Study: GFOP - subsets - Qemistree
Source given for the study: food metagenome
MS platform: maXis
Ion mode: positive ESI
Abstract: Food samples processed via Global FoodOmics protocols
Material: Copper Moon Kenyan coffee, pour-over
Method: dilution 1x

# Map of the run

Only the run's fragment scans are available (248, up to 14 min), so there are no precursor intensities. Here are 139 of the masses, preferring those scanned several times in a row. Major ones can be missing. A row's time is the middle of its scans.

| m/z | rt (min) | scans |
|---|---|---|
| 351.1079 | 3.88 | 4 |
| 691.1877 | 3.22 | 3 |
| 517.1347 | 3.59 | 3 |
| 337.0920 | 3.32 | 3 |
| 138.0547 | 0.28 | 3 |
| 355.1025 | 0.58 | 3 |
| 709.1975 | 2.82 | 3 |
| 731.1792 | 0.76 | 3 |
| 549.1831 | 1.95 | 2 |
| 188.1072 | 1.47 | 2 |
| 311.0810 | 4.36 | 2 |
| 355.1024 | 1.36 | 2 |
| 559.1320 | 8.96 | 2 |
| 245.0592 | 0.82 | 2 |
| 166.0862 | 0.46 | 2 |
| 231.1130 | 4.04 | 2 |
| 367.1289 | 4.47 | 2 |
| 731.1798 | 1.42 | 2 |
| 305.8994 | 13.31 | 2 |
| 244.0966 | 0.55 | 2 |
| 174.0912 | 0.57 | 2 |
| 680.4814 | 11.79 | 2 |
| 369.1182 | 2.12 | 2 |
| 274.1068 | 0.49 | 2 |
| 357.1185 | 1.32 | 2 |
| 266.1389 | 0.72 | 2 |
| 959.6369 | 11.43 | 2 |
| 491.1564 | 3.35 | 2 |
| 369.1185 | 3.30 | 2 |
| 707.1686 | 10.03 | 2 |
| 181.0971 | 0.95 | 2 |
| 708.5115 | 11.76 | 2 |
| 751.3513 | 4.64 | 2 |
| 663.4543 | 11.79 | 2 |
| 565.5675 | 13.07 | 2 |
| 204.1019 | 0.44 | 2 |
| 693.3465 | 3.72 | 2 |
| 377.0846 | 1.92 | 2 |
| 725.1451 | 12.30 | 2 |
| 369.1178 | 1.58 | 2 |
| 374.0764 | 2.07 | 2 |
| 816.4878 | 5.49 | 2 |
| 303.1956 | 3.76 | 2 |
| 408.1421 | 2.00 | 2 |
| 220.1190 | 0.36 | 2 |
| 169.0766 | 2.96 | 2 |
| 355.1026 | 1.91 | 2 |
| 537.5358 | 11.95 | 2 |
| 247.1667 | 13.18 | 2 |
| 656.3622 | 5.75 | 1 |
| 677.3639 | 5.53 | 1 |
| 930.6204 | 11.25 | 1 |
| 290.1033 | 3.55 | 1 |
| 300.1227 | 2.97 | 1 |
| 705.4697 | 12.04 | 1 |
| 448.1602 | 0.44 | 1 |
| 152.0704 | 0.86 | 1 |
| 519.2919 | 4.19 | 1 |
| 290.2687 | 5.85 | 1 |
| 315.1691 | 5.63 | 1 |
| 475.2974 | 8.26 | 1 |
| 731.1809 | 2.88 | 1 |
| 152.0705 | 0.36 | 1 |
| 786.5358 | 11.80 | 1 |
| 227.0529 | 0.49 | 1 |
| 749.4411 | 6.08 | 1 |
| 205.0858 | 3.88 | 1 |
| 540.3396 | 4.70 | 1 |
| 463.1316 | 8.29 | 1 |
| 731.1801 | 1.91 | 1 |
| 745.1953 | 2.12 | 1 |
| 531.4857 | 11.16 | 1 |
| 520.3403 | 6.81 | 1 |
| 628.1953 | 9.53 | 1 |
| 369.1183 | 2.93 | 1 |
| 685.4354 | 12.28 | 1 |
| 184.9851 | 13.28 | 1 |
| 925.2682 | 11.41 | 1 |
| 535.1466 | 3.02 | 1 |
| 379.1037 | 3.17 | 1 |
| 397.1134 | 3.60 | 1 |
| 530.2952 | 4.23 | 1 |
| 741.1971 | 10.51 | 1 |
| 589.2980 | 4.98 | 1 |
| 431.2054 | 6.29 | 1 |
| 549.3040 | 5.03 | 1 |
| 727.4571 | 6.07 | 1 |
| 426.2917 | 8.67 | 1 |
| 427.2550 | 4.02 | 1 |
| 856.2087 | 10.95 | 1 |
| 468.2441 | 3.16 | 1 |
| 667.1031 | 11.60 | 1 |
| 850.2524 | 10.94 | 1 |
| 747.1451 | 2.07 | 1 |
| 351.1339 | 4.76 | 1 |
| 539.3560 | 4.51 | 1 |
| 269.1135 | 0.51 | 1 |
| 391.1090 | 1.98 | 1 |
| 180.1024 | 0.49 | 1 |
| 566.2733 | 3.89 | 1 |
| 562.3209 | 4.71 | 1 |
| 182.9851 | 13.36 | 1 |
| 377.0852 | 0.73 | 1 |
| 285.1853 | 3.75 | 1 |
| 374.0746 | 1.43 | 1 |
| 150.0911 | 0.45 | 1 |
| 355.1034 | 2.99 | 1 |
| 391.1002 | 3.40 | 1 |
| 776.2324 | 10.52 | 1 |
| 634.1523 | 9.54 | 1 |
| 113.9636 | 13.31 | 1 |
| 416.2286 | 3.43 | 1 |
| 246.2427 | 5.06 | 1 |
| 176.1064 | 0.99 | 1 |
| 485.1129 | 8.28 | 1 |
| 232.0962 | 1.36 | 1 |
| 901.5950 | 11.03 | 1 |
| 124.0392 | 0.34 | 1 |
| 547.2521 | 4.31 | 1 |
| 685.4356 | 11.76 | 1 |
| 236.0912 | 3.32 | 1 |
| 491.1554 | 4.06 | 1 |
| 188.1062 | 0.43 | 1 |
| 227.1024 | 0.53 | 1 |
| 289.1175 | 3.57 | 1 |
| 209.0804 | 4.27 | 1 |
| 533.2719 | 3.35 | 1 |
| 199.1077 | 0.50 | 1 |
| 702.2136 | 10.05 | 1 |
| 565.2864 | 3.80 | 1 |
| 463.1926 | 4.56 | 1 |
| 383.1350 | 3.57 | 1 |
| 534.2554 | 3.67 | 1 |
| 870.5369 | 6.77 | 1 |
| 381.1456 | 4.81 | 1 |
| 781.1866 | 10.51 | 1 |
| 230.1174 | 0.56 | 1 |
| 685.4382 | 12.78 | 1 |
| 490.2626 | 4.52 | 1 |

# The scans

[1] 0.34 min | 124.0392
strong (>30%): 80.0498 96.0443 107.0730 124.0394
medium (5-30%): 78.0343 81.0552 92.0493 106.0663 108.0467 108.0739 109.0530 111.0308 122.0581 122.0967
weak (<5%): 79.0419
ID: [M+H]+ of C6H5NO2, probably nicotinic acid, O=C(O)c1cccnc1. Confidence 0.84. Likely class: Pyridines and derivatives.
Ranked candidates for C6H5NO2 [M+H]+: nicotinic acid, O=C(O)c1cccnc1, p=0.84; 1,4-dihydrofuro[3,4-b]pyrrol-6-one, O=C1OCc2cc[nH]c21, p=0.04; none of these, p=0.12
Peak assignments: 124.0394: C6H6NO2+ precursor; 111.0308: C5H5NO2+•; 96.0443: C5H6NO+ loss of CO; 80.0498: C5H6N+ loss of CO2; 78.0343: C5H4N+ loss of CH2O2

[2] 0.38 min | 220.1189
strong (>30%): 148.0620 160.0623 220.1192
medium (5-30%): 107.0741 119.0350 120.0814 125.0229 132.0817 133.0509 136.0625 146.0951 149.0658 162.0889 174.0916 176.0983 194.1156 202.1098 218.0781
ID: [M+H]+ of C10H13N5O; a weak lead is Zeatin, CC(=CCNc1nc[nH]c2ncnc1-2)CO or something close to it. Confidence 0.61. Likely class: Imidazopyrimidines.
Ranked candidates for C10H13N5O [M+H]+: Zeatin, CC(=CCNc1nc[nH]c2ncnc1-2)CO, p=0.49; CC1(C)OC1CNc1ncnc2nc[nH]c12 (in silico), p=0.07; 3-ethyl-1-(7H-purin-6-yl)azetidin-3-ol, CCC1(O)CN(c2ncnc3nc[nH]c23)C1, p=0.04; none of these, p=0.40
Peak assignments: 220.1192: C10H14N5O+ precursor; 162.0889: C8H10N4+•; 160.0623: C7H6N5+ loss of C3H8O; 148.0620: C6H6N5+ loss of C4H8O; 136.0625: C5H6N5+ loss of C5H8O; 133.0509: C6H5N4+ loss of C4H9NO; 120.0814: C8H10N+ loss of C2H4N4O; 119.0350: C5H3N4+ loss of C5H11NO

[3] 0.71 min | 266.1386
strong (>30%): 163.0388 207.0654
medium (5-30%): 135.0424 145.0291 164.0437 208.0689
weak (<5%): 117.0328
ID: C14H20NO4, seen as [M]+. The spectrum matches Caffeoylcholine, C[N+](C)(C)CCOC(=O)C=Cc1ccc(O)c(O)c1 (MSI level 2).
Peak assignments: 207.0654: C11H11O4+ from *CCOC(=O)C=Cc1ccc(O)c(O)c1; 163.0388: C9H7O3+ caffeoyl acylium; 145.0291: C9H5O2+; 117.0328: C8H5O+ loss of C6H15NO3

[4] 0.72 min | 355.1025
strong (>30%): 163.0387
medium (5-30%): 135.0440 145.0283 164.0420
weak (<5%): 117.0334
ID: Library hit: Chlorogenic Acid; C16H18O9; [M+H]+; C1C(OC(=O)C=Cc2ccc(O)c(O)c2)C(O)C(O)CC1(O)C(=O)O. The isomer Cryptochlorogenic acid (O=C(C=Cc1ccc(O)c(O)c1)OC1C(O)CC(O)(C(=O)O)CC1O) fits about as well. (Organic oxygen compounds / Organooxygen compounds).
Peak assignments: 163.0387: C9H7O3+ loss of C7H12O6; 145.0283: C9H5O2+; 135.0440: C8H7O2+; 117.0334: C8H5O+

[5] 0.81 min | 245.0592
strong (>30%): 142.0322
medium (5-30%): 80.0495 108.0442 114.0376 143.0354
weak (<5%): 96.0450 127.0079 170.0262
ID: C9H13N2O4S+; most likely C9H12N2O4S as [M+H]+. No structure assigned. Confidence 0.99. Likely class: Carboxylic acids and derivatives.
Ranked candidates for C9H12N2O4S [M+H]+: O=C(O)CNC(=O)C1CSC2CCC(=O)N21 (in silico), p=0.10; O=C(O)CNC(=O)C12CCC(=O)N1CCS2 (in silico), p=0.05; none of these, p=0.85
Peak assignments: 142.0322: C6H8NOS+ loss of C3H5NO3; 114.0376: C5H8NS+ loss of C4H5NO4; 108.0442: C6H6NO+ loss of C3H7NO3S; 80.0495: C5H6N+ loss of C4H7NO4S

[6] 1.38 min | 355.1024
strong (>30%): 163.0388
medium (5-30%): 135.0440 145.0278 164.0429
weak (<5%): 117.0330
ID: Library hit: Chlorogenic Acid; C16H18O9; [M+H]+; O=C(C=Cc1ccc(O)c(O)c1)OC1CC(O)(C(=O)O)CC(O)C1O. Could also be Cryptochlorogenic acid (O=C(C=Cc1ccc(O)c(O)c1)OC1C(O)CC(O)(C(=O)O)CC1O). (Organic oxygen compounds / Organooxygen compounds).
Peak assignments: 163.0388: C9H7O3+ loss of C7H12O6; 145.0278: C9H5O2+; 135.0440: C8H7O2+; 117.0330: C8H5O+

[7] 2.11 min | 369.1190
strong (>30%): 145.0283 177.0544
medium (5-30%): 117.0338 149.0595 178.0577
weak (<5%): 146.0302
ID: [M+H]+ of C17H20O9; best candidate, uncertain: 3-O-Feruloylquinic acid, COc1cc(C=CC(=O)OC2CC(O)(C(=O)O)CC(O)C2O)ccc1O. Confidence 0.55. Likely class: Organooxygen compounds.
Ranked candidates for C17H20O9 [M+H]+: 3-O-Feruloylquinic acid, COc1cc(C=CC(=O)OC2CC(O)(C(=O)O)CC(O)C2O)ccc1O, p=0.55; COc1ccc(C=CC(=O)OC2CC(O)(C(=O)O)CC(O)C2O)cc1O, p=0.08; 4-Feruloylquinic acid, COc1cc(C=CC(=O)OC2C(O)CC(O)(C(=O)O)CC2O)ccc1O, p=0.04; none of these, p=0.33
Peak assignments: 177.0544: C10H9O3+ loss of C7H12O6; 149.0595: C9H9O2+; 145.0283: C9H5O2+; 117.0338: C8H5O+

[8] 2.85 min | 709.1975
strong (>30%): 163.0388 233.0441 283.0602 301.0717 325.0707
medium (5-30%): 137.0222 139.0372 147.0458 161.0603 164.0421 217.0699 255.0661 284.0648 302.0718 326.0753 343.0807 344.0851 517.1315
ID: C32H37O18+; most likely C32H36O18 as [M+H]+. No structure assigned. Confidence 0.84.
Peak assignments: 517.1315: C25H25O12+ loss of C7H12O6; 343.0807: C18H15O7+; 325.0707: C18H13O6+; 301.0717: C16H13O6+; 283.0602: C16H11O5+; 255.0661: C15H11O4+; 233.0441: C12H9O5+; 217.0699: C9H13O6+; 163.0388: C9H7O3+; 161.0603: C10H9O2+; 137.0222: C7H5O3+

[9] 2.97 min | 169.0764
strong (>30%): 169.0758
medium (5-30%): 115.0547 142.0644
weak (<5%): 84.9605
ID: [M+H]+ of C11H8N2; best candidate, uncertain: Norharman, c1ccc2c(c1)[nH]c1cnccc12. Confidence 0.53.
Ranked candidates for C11H8N2 [M+H]+: Norharman, c1ccc2c(c1)[nH]c1cnccc12, p=0.53; 5-Carboline, c1ccc2c(c1)[nH]c1ccncc12, p=0.04; none of these, p=0.43
Peak assignments: 169.0758: C11H9N2+ precursor; 142.0644: C10H8N+ loss of HCN; 115.0547: C9H7+ loss of C2H2N2

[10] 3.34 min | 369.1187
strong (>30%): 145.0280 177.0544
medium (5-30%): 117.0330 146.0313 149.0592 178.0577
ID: Putatively 4-Feruloylquinic acid (C17H20O9, [M+H]+): COc1cc(C=CC(=O)OC2C(O)CC(O)(C(=O)O)CC2O)ccc1O Could also be 3-O-Feruloylquinic acid (COc1cc(C=CC(=O)OC2CC(O)(C(=O)O)CC(O)C2O)ccc1O). Belongs to Organic oxygen compounds > Organooxygen compounds.
Peak assignments: 177.0544: C10H9O3+ loss of C7H12O6; 149.0592: C9H9O2+; 145.0280: C9H5O2+; 117.0330: C8H5O+

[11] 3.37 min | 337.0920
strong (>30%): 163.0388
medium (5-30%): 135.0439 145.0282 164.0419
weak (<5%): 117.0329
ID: C16H17O8+; most likely C16H16O8 as [M+H]+. No structure assigned. Confidence 0.81. Likely class: Cinnamic acids and derivatives.
Ranked candidates for C16H16O8 [M+H]+: Dactylifric acid, O=C(C=Cc1ccc(O)c(O)c1)OC1C=C(C(=O)O)CC(O)C1O, p=0.14; 3-Caffeoylquinic acid lactone, O=C(C=Cc1ccc(O)c(O)c1)OC1CC2(O)CC(OC2=O)C1O, p=0.09; 4-o-caffeoylshikimic acid, O=C(C=Cc1ccc(O)c(O)c1)OC1C(O)C=C(C(=O)O)CC1O, p=0.07; O=C(C=Cc1ccc(O)c(O)c1)OC12CC(O)C(O)C(C1)OC2=O, p=0.05; none of these, p=0.65
Peak assignments: 163.0388: C9H7O3+ loss of C7H10O5; 145.0282: C9H5O2+ loss of C7H12O6; 135.0439: C8H7O2+; 117.0329: C8H5O+

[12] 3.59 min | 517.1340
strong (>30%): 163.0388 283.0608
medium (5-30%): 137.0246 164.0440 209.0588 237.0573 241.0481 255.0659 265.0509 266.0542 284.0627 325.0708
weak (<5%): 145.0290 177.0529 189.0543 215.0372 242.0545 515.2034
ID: C25H25O12+; most likely C25H24O12 as [M+H]+. No structure assigned. Confidence 0.85.
Ranked candidates for C25H24O12 [M+H]+: O=C(C=Cc1ccc2c(c1)OC(=O)CC(c1ccc(O)c(O)c1)O2)OC1CC(O)(C(=O)O)CC(O)C1O (in silico), p=0.08; Cynarin, O=C(C=Cc1ccc(O)c(O)c1)OC1CC(OC(=O)C=Cc2ccc(O)c(O)c2)(C(=O)O)CC(O)C1O, p=0.07; 3,4-di-O-caffeoylquinic acid, O=C(C=Cc1ccc(O)c(O)c1)OC1CC(O)(C(=O)O)CC(O)C1OC(=O)C=Cc1ccc(O)c(O)c1, p=0.06; Isochlorogenic acid A, O=C(C=Cc1ccc(O)c(O)c1)OC1CC(O)(C(=O)O)CC(OC(=O)C=Cc2ccc(O)c(O)c2)C1O, p=0.05; none of these, p=0.74
Peak assignments: 325.0708: C18H13O6+ loss of C7H12O6; 283.0608: C16H11O5+; 255.0659: C15H11O4+; 241.0481: C14H9O4+; 209.0588: C14H9O2+; 189.0543: C11H9O3+; 163.0388: C9H7O3+; 145.0290: C9H5O2+

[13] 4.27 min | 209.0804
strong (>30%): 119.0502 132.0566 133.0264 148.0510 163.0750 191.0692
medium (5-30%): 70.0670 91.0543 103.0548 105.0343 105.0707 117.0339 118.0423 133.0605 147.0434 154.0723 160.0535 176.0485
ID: [M+H]+ of 3,4-Dimethoxycinnamic acid (C11H12O4); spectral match. COc1ccc(C=CC(=O)O)cc1OC. Compound class: Phenylpropanoids and polyketides > Cinnamic acids and derivatives.
Peak assignments: 191.0692: C11H11O3+ loss of H2O; 163.0750: C10H11O2+ loss of CH2O2; 148.0510: C9H8O2+•; 147.0434: C9H7O2+ coumaroyl acylium; 132.0566: C9H8O+•; 117.0339: C8H5O+ loss of C3H8O3; 105.0343: C7H5O+ loss of C4H8O3; 103.0548: C8H7+ loss of C3H6O4; 91.0543: C7H7+ benzyl/tropylium

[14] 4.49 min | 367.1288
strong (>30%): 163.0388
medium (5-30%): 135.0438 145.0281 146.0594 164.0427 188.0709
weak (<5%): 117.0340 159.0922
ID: Level 2: N-Caffeoyltryptophan | C20H18N2O5 | [M+H]+ | O=C(C=Cc1ccc(O)c(O)c1)NC(Cc1c[nH]c2ccccc12)C(=O)O. Class: Organic acids and derivatives > Carboxylic acids and derivatives.
Peak assignments: 188.0709: C11H10NO2+ from *C(Cc1c[nH]c2ccccc12)C(=O)O; 163.0388: C9H7O3+ caffeoyl acylium; 159.0922: C10H11N2+ tryptophan immonium; 146.0594: C9H8NO+; 145.0281: C9H5O2+; 135.0438: C8H7O2+ from *C=Cc1ccc(O)c(O)c1; 117.0340: C8H5O+

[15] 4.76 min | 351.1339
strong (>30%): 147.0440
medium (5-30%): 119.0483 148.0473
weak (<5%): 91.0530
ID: [M+H]+ of C20H18N2O4; a weak lead is O=C(C=Cc1ccc(O)cc1)NC(Cc1c[nH]c2ccccc12)C(=O)O or something close to it. Confidence 0.51.
Ranked candidates for C20H18N2O4 [M+H]+: O=C(C=Cc1ccc(O)cc1)NC(Cc1c[nH]c2ccccc12)C(=O)O, p=0.35; NC(Cc1c[nH]c2ccccc12)C(=O)OC(=O)C=Cc1ccc(O)cc1, p=0.05; none of these, p=0.60
Peak assignments: 147.0440: C9H7O2+; 119.0483: C8H7O+

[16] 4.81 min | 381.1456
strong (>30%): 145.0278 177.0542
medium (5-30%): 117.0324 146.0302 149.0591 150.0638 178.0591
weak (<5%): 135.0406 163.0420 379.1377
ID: Likely COc1cc(C=CC(=O)NC(Cc2c[nH]c3ccccc23)C(=O)O)ccc1O or a close isomer (C21H20N2O5, [M+H]+). Confidence 0.83.
Ranked candidates for C21H20N2O5 [M+H]+: COc1cc(C=CC(=O)NC(Cc2c[nH]c3ccccc23)C(=O)O)ccc1O, p=0.44; COc1cc(C=CC(=O)OC(=O)C(N)Cc2c[nH]c3ccccc23)ccc1O (in silico), p=0.05; none of these, p=0.51
Peak assignments: 177.0542: C10H9O3+; 149.0591: C9H9O2+; 145.0278: C9H5O2+; 117.0324: C8H5O+

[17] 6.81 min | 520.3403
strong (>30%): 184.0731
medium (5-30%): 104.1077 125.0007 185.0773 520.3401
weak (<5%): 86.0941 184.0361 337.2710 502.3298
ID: Level 3: LPC 18:2 | C26H50NO7P | [M+H]+.
Peak assignments: 520.3401: C26H51NO7P+ precursor; 502.3298: C26H49NO6P+ loss of H2O; 184.0731: C5H15NO4P+; 104.1077: C5H14NO+

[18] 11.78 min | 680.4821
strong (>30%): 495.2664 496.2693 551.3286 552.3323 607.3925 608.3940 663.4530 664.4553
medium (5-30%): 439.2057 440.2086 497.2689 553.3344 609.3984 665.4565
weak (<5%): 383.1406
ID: [M+NH4]+ of C42H63O4P, probably Tris(2,4-di-tert-butylphenyl)phosphate, CC(C)(C)c1ccc(OP(=O)(Oc2ccc(C(C)(C)C)cc2C(C)(C)C)Oc2ccc(C(C)(C)C)cc2C(C)(C)C)c(C(C)(C)C)c1. Confidence 0.80. Likely class: Organic phosphoric acids and derivatives.
Ranked candidates for C42H63O4P [M+NH4]+: Tris(2,4-di-tert-butylphenyl)phosphate, CC(C)(C)c1ccc(OP(=O)(Oc2ccc(C(C)(C)C)cc2C(C)(C)C)Oc2ccc(C(C)(C)C)cc2C(C)(C)C)c(C(C)(C)C)c1, p=0.80; none of these, p=0.20
Peak assignments: 663.4530: C42H64O4P+ loss of NH3; 607.3925: C38H56O4P+ loss of C4H11N; 551.3286: C34H48O4P+ loss of C8H19N; 495.2664: C30H40O4P+ loss of C12H27N

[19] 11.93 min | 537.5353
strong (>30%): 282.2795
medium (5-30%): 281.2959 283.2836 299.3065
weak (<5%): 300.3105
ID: [M+H]+ of C34H68N2O2; a weak lead is N-[2-(hexadecanoylamino)ethyl]hexadecanamide, CCCCCCCCCCCCCCCC(=O)NCCNC(=O)CCCCCCCCCCCCCCC or something close to it. Confidence 0.68. Likely class: Fatty Acyls.
Peak assignments: 299.3065: C18H39N2O+; 282.2795: C18H36NO+; 281.2959: C18H37N2+

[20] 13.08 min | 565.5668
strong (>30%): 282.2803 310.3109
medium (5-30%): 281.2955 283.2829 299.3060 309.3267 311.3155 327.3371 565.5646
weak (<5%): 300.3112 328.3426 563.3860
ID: [M+H]+ of C36H72N2O2; a weak lead is N-[2-(hexadecanoylamino)ethyl]octadecanamide, CCCCCCCCCCCCCCCCCC(=O)NCCNC(=O)CCCCCCCCCCCCCCC or something close to it. Confidence 0.63. Likely class: Fatty Acyls.
Peak assignments: 565.5646: C36H73N2O2+ precursor; 327.3371: C20H43N2O+; 310.3109: C20H40NO+; 309.3267: C20H41N2+; 299.3060: C18H39N2O+; 282.2803: C18H36NO+; 281.2955: C18H37N2+

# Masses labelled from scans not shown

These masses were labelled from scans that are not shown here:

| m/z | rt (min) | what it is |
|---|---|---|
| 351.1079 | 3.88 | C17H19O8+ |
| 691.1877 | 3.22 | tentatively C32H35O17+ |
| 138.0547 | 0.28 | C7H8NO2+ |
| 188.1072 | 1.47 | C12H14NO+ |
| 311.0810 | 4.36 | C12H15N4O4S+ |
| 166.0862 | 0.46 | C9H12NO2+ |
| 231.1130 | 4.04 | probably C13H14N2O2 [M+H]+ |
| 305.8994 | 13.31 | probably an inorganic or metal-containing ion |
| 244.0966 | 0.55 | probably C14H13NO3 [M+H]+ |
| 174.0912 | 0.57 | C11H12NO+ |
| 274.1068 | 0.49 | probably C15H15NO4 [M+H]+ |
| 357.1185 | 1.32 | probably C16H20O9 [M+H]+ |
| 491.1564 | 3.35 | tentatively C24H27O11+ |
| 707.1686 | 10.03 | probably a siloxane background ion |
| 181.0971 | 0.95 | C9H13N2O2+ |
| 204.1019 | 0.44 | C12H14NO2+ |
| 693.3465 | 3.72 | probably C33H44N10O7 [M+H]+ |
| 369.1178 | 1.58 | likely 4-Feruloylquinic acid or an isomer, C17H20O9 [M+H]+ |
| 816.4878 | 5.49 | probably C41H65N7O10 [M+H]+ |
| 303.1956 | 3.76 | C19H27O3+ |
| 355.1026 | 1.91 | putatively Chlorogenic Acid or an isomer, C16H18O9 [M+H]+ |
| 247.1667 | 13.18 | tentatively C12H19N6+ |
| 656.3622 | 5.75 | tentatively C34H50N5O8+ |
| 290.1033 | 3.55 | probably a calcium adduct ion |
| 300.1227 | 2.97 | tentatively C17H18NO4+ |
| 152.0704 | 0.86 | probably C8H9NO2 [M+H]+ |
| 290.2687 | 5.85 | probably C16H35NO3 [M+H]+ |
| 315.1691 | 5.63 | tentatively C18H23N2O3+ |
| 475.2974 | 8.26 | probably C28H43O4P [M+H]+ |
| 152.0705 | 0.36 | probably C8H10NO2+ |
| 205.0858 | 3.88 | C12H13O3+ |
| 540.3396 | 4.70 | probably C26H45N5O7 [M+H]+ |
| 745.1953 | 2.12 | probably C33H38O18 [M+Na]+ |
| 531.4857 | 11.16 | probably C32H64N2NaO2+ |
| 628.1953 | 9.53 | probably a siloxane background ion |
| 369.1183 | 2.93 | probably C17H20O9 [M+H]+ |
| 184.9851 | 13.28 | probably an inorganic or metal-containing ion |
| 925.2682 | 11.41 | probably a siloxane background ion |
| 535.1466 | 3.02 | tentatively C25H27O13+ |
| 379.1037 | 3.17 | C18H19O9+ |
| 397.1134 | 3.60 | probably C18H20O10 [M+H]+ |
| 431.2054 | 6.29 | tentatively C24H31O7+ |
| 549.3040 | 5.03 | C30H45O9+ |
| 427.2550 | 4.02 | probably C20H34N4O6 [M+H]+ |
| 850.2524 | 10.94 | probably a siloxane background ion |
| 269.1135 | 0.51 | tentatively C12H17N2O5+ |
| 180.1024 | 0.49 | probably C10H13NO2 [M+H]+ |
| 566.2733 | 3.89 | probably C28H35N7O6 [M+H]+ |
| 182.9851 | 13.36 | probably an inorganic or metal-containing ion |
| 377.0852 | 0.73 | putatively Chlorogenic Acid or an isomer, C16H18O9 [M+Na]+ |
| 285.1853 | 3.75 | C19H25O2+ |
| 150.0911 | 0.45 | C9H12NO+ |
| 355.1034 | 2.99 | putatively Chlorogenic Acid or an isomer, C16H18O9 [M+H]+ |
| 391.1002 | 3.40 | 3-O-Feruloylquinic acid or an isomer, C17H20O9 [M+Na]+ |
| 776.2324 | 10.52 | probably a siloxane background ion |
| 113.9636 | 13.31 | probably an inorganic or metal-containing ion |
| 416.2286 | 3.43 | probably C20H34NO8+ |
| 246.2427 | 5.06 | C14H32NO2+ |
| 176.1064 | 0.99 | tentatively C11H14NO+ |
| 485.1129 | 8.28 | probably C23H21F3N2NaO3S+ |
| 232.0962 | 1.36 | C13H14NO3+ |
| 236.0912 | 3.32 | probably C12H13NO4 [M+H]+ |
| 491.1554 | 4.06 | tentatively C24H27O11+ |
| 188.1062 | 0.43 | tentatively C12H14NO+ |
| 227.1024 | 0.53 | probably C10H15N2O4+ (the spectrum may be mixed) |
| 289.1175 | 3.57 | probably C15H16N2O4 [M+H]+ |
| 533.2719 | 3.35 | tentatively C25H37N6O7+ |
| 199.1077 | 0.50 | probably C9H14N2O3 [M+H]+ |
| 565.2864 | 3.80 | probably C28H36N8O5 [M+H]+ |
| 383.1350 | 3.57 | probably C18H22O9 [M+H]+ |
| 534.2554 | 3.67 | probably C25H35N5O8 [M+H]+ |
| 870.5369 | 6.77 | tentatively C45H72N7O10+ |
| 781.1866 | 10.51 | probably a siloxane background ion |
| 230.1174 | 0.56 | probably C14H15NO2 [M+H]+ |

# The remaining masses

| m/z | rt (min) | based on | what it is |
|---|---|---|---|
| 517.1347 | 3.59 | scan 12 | probably C25H24O12 [M+H]+ |
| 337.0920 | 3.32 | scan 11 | probably C16H16O8 [M+H]+ |
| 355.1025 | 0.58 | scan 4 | putatively Chlorogenic Acid or an isomer, C16H18O9 [M+H]+ |
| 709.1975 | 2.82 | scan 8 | probably C32H36O18 [M+H]+ |
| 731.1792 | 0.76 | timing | probably [2M+Na]+ of the molecule that gives 377.0852 (putatively Chlorogenic Acid or an isomer) |
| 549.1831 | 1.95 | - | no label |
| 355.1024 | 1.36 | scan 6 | putatively Chlorogenic Acid or an isomer, C16H18O9 [M+H]+ |
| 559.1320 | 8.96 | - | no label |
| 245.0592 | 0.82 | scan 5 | probably C9H12N2O4S [M+H]+ |
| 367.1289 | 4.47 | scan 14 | putatively N-Caffeoyltryptophan, C20H18N2O5 [M+H]+ |
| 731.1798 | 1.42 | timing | probably [2M+Na]+ of the molecule that gives 355.1024 (putatively Chlorogenic Acid or an isomer) |
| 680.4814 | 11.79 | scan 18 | likely Tris(2,4-di-tert-butylphenyl)phosphate, C42H63O4P [M+NH4]+, usually a lab contaminant |
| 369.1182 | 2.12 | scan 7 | tentatively 3-O-Feruloylquinic acid, C17H20O9 [M+H]+ |
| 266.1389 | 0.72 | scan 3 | putatively Caffeoylcholine, C14H20NO4 [M]+ |
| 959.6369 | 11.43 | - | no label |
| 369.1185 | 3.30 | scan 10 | putatively 4-Feruloylquinic acid or an isomer, C17H20O9 [M+H]+ |
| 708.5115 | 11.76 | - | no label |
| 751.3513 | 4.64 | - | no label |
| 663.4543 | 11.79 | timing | probably [M+H]+ of the molecule that gives 680.4814 (likely Tris(2,4-di-tert-butylphenyl)phosphate), usually a lab contaminant |
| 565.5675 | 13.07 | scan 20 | tentatively N-[2-(hexadecanoylamino)ethyl]octadecanamide or an isomer, C36H72N2O2 [M+H]+, usually a lab contaminant |
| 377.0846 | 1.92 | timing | probably [M+Na]+ of the molecule that gives 355.1026 (putatively Chlorogenic Acid or an isomer) |
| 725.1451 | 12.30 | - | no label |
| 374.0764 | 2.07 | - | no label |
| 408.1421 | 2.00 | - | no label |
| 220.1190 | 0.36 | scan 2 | tentatively Zeatin or an isomer, C10H13N5O [M+H]+ |
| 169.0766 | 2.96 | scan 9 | tentatively Norharman, C11H8N2 [M+H]+ |
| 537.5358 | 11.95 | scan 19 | tentatively N-[2-(hexadecanoylamino)ethyl]hexadecanamide or an isomer, C34H68N2O2 [M+H]+, usually a lab contaminant |
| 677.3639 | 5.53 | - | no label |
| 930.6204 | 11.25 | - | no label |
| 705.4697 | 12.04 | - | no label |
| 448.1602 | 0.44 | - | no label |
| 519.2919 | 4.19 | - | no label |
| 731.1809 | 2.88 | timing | probably [M+Na]+ of the molecule that gives 709.1975 (C32H36O18) |
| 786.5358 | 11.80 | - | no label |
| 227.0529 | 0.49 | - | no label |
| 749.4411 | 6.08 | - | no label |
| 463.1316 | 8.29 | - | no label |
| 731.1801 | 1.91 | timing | probably [2M+Na]+ of the molecule that gives 355.1026 (putatively Chlorogenic Acid or an isomer) |
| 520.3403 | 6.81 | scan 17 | LPC 18:2, C26H50NO7P [M+H]+ |
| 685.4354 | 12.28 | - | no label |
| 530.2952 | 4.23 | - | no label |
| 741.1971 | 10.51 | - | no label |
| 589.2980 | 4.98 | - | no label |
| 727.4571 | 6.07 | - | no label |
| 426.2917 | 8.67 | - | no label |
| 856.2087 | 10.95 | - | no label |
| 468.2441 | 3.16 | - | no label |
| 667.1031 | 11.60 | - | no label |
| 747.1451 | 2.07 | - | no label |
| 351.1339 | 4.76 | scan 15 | tentatively O=C(C=Cc1ccc(O)cc1)NC(Cc1c[nH]c2ccccc12)C(=O)O or an isomer, C20H18N2O4 [M+H]+ |
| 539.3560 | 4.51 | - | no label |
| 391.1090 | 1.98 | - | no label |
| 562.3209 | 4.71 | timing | probably [M+Na]+ of the molecule that gives 540.3396 (C26H45N5O7) |
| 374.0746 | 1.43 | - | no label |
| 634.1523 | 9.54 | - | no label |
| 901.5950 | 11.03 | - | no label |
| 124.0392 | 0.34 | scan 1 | likely nicotinic acid, C6H5NO2 [M+H]+ |
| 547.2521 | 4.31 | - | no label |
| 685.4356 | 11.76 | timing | probably [M+Na]+ of the molecule that gives 680.4814 (likely Tris(2,4-di-tert-butylphenyl)phosphate), usually a lab contaminant |
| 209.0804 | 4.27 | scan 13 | putatively 3,4-Dimethoxycinnamic acid, C11H12O4 [M+H]+ |
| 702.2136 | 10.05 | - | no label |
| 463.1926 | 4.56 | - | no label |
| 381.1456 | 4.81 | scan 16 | likely COc1cc(C=CC(=O)NC(Cc2c[nH]c3ccccc23)C(=O)O)ccc1O or an isomer, C21H20N2O5 [M+H]+ |
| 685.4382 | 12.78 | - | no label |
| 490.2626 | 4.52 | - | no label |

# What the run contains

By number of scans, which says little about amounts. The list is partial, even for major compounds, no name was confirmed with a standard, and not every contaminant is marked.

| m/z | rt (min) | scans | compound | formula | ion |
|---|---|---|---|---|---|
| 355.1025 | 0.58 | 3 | putatively Chlorogenic Acid or an isomer | C16H18O9 | [M+H]+ |
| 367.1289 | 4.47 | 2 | putatively N-Caffeoyltryptophan | C20H18N2O5 | [M+H]+ |
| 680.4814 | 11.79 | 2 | likely Tris(2,4-di-tert-butylphenyl)phosphate, usually a lab contaminant | C42H63O4P | [M+NH4]+ |
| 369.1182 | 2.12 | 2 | tentatively 3-O-Feruloylquinic acid | C17H20O9 | [M+H]+ |
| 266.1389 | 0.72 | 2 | putatively Caffeoylcholine | C14H20NO4 | [M]+ |
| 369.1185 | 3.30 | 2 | putatively 4-Feruloylquinic acid or an isomer | C17H20O9 | [M+H]+ |
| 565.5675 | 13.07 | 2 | tentatively N-[2-(hexadecanoylamino)ethyl]octadecanamide or an isomer, usually a lab contaminant | C36H72N2O2 | [M+H]+ |
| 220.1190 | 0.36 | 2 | tentatively Zeatin or an isomer | C10H13N5O | [M+H]+ |
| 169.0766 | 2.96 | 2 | tentatively Norharman | C11H8N2 | [M+H]+ |
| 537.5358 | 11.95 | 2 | tentatively N-[2-(hexadecanoylamino)ethyl]hexadecanamide or an isomer, usually a lab contaminant | C34H68N2O2 | [M+H]+ |
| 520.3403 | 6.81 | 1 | LPC 18:2 | C26H50NO7P | [M+H]+ |
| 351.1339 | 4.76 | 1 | tentatively O=C(C=Cc1ccc(O)cc1)NC(Cc1c[nH]c2ccccc12)C(=O)O or an isomer | C20H18N2O4 | [M+H]+ |
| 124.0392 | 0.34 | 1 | likely nicotinic acid | C6H5NO2 | [M+H]+ |
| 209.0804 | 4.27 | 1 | putatively 3,4-Dimethoxycinnamic acid | C11H12O4 | [M+H]+ |
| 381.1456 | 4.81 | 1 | likely COc1cc(C=CC(=O)NC(Cc2c[nH]c3ccccc23)C(=O)O)ccc1O or an isomer | C21H20N2O5 | [M+H]+ |